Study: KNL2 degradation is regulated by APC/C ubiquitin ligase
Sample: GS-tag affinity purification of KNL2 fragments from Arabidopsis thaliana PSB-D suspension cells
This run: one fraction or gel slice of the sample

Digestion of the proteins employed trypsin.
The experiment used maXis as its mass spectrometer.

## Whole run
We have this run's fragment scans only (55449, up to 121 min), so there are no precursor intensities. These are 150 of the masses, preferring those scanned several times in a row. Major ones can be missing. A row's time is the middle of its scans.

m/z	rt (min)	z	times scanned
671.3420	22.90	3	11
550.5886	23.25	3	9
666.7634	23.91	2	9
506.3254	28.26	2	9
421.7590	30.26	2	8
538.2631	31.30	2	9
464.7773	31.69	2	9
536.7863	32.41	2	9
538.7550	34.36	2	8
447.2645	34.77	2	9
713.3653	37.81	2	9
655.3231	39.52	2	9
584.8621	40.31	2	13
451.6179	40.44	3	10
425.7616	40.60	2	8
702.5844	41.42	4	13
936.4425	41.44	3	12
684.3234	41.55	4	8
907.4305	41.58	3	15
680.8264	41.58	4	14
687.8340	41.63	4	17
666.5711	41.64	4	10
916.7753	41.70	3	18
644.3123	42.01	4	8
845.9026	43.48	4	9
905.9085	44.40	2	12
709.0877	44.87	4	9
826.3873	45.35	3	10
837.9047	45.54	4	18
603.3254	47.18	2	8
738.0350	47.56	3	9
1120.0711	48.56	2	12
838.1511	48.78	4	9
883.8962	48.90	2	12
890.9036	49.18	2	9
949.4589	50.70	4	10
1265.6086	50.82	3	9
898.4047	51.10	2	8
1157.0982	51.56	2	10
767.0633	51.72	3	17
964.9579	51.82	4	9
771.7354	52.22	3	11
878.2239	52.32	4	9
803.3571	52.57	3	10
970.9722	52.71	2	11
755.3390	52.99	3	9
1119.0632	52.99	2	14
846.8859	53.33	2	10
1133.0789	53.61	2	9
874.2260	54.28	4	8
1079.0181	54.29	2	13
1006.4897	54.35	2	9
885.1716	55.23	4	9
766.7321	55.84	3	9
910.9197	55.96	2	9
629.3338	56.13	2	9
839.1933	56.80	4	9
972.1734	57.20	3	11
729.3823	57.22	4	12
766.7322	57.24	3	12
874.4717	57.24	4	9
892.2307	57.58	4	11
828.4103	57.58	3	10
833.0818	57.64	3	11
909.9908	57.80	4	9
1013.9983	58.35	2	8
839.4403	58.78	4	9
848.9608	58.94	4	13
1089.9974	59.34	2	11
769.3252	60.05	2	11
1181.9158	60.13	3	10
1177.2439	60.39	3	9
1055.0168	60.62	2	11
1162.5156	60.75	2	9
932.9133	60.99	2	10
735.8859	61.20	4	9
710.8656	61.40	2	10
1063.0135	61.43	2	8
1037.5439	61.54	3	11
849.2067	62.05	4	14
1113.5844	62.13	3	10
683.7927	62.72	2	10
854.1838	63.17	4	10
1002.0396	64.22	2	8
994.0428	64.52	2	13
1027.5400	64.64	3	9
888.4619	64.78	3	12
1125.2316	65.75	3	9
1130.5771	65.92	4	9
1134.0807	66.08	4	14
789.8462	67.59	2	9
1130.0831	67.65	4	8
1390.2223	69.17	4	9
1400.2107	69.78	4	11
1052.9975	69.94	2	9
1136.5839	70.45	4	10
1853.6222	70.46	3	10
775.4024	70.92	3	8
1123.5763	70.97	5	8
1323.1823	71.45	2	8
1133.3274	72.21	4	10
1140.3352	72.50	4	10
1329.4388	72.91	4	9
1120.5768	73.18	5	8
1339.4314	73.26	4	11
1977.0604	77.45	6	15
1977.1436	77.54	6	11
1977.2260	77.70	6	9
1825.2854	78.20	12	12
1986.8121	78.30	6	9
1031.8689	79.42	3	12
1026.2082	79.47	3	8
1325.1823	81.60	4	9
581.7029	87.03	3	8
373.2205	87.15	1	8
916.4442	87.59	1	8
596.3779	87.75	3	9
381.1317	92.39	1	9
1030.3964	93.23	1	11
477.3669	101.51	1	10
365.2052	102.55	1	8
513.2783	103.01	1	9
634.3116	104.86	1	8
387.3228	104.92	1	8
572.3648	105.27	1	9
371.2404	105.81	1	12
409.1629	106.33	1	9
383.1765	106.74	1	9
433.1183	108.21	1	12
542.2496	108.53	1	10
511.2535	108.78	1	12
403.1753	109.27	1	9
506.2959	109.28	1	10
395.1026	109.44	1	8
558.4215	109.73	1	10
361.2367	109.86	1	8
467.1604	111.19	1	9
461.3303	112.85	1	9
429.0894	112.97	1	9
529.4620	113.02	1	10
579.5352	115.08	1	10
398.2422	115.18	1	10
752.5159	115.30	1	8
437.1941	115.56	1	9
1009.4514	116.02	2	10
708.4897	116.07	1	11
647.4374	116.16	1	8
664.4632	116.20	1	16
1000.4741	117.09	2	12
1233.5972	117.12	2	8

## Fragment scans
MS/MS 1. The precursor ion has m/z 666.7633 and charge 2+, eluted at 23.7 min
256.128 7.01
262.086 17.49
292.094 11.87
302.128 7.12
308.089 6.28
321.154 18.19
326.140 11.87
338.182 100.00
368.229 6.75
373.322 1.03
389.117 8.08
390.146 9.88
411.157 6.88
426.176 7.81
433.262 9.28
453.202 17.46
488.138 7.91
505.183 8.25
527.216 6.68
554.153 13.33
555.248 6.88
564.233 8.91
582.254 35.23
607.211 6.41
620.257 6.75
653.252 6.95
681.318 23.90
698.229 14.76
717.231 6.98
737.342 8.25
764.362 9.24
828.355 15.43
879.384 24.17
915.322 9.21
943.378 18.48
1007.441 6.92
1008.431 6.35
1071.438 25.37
Interpretation: NM[+15.9949]QDM[+15.9949]VEDYR (near certain)
From: Keratin, type II cytoskeletal 1 (KRT1, P04264, Homo sapiens) (or a close relative), a common contaminant
Ion assignments:
  262.086 b2
  321.154 y2-NH3
  338.182 y2
  390.146 b3
  453.202 y3
  488.138 b4-NH3
  527.216 y8-H2O 2+
  564.233 y4-H2O
  582.254 y4
  681.318 y5
  764.362 y6-CH4SO
  828.355 y6
  879.384 y7-CH4SO
  943.378 y7
  1007.441 y8-CH4SO
  1071.438 y8

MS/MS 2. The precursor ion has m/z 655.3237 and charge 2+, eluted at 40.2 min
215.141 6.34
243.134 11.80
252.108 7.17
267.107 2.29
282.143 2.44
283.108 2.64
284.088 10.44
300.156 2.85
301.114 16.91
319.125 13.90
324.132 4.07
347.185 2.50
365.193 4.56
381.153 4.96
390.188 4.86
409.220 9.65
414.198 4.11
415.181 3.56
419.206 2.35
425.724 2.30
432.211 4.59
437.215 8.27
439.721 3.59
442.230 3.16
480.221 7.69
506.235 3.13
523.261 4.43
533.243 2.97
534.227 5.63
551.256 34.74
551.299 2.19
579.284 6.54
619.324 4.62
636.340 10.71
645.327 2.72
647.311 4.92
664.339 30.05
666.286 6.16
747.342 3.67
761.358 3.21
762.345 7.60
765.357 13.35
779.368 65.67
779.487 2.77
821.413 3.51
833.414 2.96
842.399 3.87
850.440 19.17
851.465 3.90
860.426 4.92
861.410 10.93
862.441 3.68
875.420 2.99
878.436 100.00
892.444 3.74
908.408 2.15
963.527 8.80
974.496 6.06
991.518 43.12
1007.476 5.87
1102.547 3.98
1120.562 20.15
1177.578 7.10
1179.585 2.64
Interpretation: LGEHNIDVLEGN (near certain)
From: Trypsin (P00761, Sus scrofa), a common contaminant
Ion assignments:
  215.141 internal LE-CO
  243.134 internal LE
  252.108 internal HN
  267.107 internal EH
  282.143 b3-H2O
  300.156 b3
  301.114 y3-H2O
  319.125 y3
  324.132 internal GEH
  365.193 internal HNI
  381.153 internal EHN
  390.188 b7 2+
  409.220 a4
  414.198 y4-H2O
  415.181 y4-NH3
  419.206 b4-H2O
  432.211 y4
  437.215 b4
  439.721 b8 2+
  442.230 internal NIDV
  480.221 internal HNID
  523.261 a5
  533.243 b5-H2O
  534.227 b5-NH3
  551.256 b5
  647.311 b6-NH3
  664.339 b6
  761.358 b7-H2O
  762.345 b7-NH3
  779.368 b7
  850.440 a8
  860.426 b8-H2O
  861.410 b8-NH3
  878.436 b8
  963.527 a9
  974.496 b9-NH3
  991.518 b9
  1102.547 b10-H2O
  1120.562 b10
  1177.578 b11

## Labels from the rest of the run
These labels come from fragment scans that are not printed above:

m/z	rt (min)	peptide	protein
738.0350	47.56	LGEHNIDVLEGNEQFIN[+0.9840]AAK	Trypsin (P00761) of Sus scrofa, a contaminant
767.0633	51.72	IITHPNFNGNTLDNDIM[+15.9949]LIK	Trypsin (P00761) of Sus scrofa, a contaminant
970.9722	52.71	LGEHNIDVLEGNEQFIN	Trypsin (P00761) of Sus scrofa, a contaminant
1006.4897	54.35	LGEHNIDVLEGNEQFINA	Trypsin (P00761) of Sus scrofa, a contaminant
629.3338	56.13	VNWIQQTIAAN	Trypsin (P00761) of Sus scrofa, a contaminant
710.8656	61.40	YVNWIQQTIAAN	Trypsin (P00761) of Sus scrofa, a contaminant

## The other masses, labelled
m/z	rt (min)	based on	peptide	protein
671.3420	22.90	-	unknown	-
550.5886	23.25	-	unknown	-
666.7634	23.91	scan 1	NM[+15.9949]QDM[+15.9949]VEDYR	KRT1 of Homo sapiens (or a close relative), a contaminant
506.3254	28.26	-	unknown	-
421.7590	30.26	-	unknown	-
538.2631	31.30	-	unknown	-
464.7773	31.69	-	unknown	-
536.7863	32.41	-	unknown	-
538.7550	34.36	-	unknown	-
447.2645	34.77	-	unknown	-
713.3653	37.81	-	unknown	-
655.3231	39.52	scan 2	LGEHNIDVLEGN	Trypsin (P00761) of Sus scrofa, a contaminant
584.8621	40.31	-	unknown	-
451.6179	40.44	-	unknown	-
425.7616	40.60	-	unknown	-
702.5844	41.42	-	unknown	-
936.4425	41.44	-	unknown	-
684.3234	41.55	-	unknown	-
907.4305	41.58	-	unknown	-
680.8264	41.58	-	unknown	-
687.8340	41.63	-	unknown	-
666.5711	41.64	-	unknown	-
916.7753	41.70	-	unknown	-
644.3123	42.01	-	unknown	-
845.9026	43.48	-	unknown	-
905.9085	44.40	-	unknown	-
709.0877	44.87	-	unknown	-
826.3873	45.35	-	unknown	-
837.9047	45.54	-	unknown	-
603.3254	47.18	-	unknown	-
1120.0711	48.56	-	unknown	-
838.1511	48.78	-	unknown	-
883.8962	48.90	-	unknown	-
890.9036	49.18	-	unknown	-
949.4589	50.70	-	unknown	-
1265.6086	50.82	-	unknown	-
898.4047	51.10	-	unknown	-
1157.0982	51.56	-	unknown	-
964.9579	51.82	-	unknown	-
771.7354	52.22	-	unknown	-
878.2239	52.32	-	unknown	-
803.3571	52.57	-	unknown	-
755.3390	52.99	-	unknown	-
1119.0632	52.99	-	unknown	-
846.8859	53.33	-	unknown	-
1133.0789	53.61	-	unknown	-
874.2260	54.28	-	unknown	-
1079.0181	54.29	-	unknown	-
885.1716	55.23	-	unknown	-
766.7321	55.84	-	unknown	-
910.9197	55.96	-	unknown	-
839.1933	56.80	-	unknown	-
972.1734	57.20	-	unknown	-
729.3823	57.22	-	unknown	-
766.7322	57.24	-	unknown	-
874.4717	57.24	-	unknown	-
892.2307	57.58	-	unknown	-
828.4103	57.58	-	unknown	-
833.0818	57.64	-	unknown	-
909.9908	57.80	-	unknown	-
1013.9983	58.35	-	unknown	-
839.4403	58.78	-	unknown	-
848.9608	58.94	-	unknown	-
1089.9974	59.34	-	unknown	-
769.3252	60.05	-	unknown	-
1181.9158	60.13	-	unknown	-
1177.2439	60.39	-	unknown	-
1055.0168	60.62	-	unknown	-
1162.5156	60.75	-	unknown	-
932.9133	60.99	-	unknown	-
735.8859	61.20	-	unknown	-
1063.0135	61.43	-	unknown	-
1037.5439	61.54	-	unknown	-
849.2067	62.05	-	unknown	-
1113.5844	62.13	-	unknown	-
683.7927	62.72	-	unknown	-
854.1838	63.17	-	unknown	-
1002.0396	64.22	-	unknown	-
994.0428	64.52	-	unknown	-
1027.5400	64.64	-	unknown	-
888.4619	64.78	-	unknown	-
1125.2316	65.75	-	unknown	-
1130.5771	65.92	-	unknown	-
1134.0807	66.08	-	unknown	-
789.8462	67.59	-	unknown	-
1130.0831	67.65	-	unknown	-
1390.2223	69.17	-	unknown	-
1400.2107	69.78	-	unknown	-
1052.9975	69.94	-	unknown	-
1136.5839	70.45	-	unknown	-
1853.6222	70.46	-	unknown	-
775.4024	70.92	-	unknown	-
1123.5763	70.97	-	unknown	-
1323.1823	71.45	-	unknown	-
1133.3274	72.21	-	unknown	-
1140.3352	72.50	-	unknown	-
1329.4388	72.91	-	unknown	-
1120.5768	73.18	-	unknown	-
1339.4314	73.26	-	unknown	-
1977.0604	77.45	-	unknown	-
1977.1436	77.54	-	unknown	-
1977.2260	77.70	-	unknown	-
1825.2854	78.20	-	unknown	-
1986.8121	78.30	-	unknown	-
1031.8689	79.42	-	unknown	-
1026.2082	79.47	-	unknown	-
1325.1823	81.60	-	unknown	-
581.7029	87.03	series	probably an ethoxylated polymer, one of a series 44.026 Da apart in neutral mass	-
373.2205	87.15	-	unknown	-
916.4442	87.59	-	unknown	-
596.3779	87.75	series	probably an ethoxylated polymer, one of a series 44.026 Da apart in neutral mass	-
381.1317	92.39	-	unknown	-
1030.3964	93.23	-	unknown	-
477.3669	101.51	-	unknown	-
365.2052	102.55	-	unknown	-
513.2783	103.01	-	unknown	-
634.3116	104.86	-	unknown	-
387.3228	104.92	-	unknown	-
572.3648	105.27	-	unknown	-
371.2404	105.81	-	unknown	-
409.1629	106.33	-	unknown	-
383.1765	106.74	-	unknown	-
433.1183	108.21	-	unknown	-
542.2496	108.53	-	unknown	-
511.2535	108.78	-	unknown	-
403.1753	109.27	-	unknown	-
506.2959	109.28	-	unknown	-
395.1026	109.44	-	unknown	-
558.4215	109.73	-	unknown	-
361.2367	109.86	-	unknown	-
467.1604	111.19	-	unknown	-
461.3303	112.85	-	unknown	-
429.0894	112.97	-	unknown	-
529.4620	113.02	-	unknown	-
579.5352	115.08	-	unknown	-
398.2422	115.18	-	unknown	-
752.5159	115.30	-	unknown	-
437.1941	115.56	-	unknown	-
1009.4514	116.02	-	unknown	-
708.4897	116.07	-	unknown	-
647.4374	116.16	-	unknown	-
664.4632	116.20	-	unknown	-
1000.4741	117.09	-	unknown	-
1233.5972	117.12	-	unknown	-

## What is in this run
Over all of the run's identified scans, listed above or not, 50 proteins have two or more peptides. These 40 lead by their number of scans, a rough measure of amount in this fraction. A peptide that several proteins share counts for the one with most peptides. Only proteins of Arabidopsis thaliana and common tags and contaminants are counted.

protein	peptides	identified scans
Trypsin (P00761, Sus scrofa), a common contaminant	23	168
Keratin, type I cytoskeletal 10 (KRT10, P13645, Homo sapiens), a common contaminant	30	113
Keratin, type II cytoskeletal 1 (KRT1, P04264, Homo sapiens), a common contaminant	32	110
Keratin, type I cytoskeletal 9 (KRT9, P35527, Homo sapiens), a common contaminant	24	84
Keratin, type II cytoskeletal 2 epidermal (KRT2, P35908, Homo sapiens), a common contaminant	24	54
DEAD-box ATP-dependent RNA helicase 3, chloroplastic (RH3, Q8L7S8)	12	27
Albumin (ALB, P02768, Homo sapiens), a common contaminant	10	27
Keratin, type I cytoskeletal 14 (KRT14, P02533, Homo sapiens), a common contaminant	14	25
Protein CLMP1 (CLMP1, O48802)	9	25
Keratin, type II cytoskeletal 6A (KRT6A, P02538, Homo sapiens), a common contaminant	10	21
Elongation factor 2 (LOS1, Q9ASR1)	9	19
SAP domain-containing protein (AXX17_At4g45060, A0A178V0X9)	8	15
Ribulose bisphosphate carboxylase large chain (rbcL, O03042)	8	14
110 kDa U5 small nuclear ribonucleoprotein component CLO (CLO, Q9LNC5)	7	14
Alpha-S1-casein (CSN1S1, P02662, Bos taurus), a common contaminant	5	14
Beta-galactosidase (lacZ, P00722, Escherichia coli)	3	13
Protein MODIFIER OF SNC1 1 (MOS1, Q9SB63)	6	12
Emb|CAB71880.1 (MNU2, Q9FIC2)	6	12
Keratin, type I cytoskeletal 16 (KRT16, P08779, Homo sapiens), a common contaminant	4	12
Chaperone protein ClpC2, chloroplastic (CLPC2, Q9SXJ7)	8	11
Keratin, type II cytoskeletal 5 (KRT5, P13647, Homo sapiens), a common contaminant	6	11
Kinetochore-associated protein KNL-2 homolog (KNL2, F4KCE9)	4	10
Serrate RNA effector molecule (SE, Q9ZVD0)	6	8
2-oxoglutarate dehydrogenase, mitochondrial (At3g55410, F4IWV2)	6	8
Heat shock protein 90-2 (HSP90-2, P55737) (or a close relative)	5	8
Heat shock protein 90-5, chloroplastic (HSP90-5, Q9SIF2)	5	8
Protein TIC110, chloroplastic (TIC110, Q8LPR9)	5	8
Dermcidin (DCD, P81605, Homo sapiens), a common contaminant	3	7
Heat shock 70 kDa protein 1 (HSP70-1, P22953) (or a close relative)	5	6
Uncharacterized protein (AXX17_At3g44550, A0A178V8C7)	5	6
ABC transporter F family member 4 (ABCF4, Q9M1H3)	4	6
5-methyltetrahydropteroyltriglutamate--homocysteine methyltransferase 1 (MS1, O50008)	4	6
Phospholipase D alpha 1 (PLDALPHA1, Q38882)	3	6
Cell division cycle 5-like protein (CDC5, P92948)	3	5
Importin subunit beta-1 (KPNB1, Q9FJD4)	2	5
Kappa-casein (CSN3, P02668, Bos taurus), a common contaminant	2	5
Desmoglein-1 (DSG1, Q02413, Homo sapiens), a common contaminant	2	5
26S proteasome non-ATPase regulatory subunit 2 homolog A (RPN1A, Q9SIV2)	4	4
SIT4 phosphatase-associated family protein (At3g45190, F4J5I0)	3	4
Tubulin beta-7 chain (TUBB7, P29515) (or a close relative)	2	4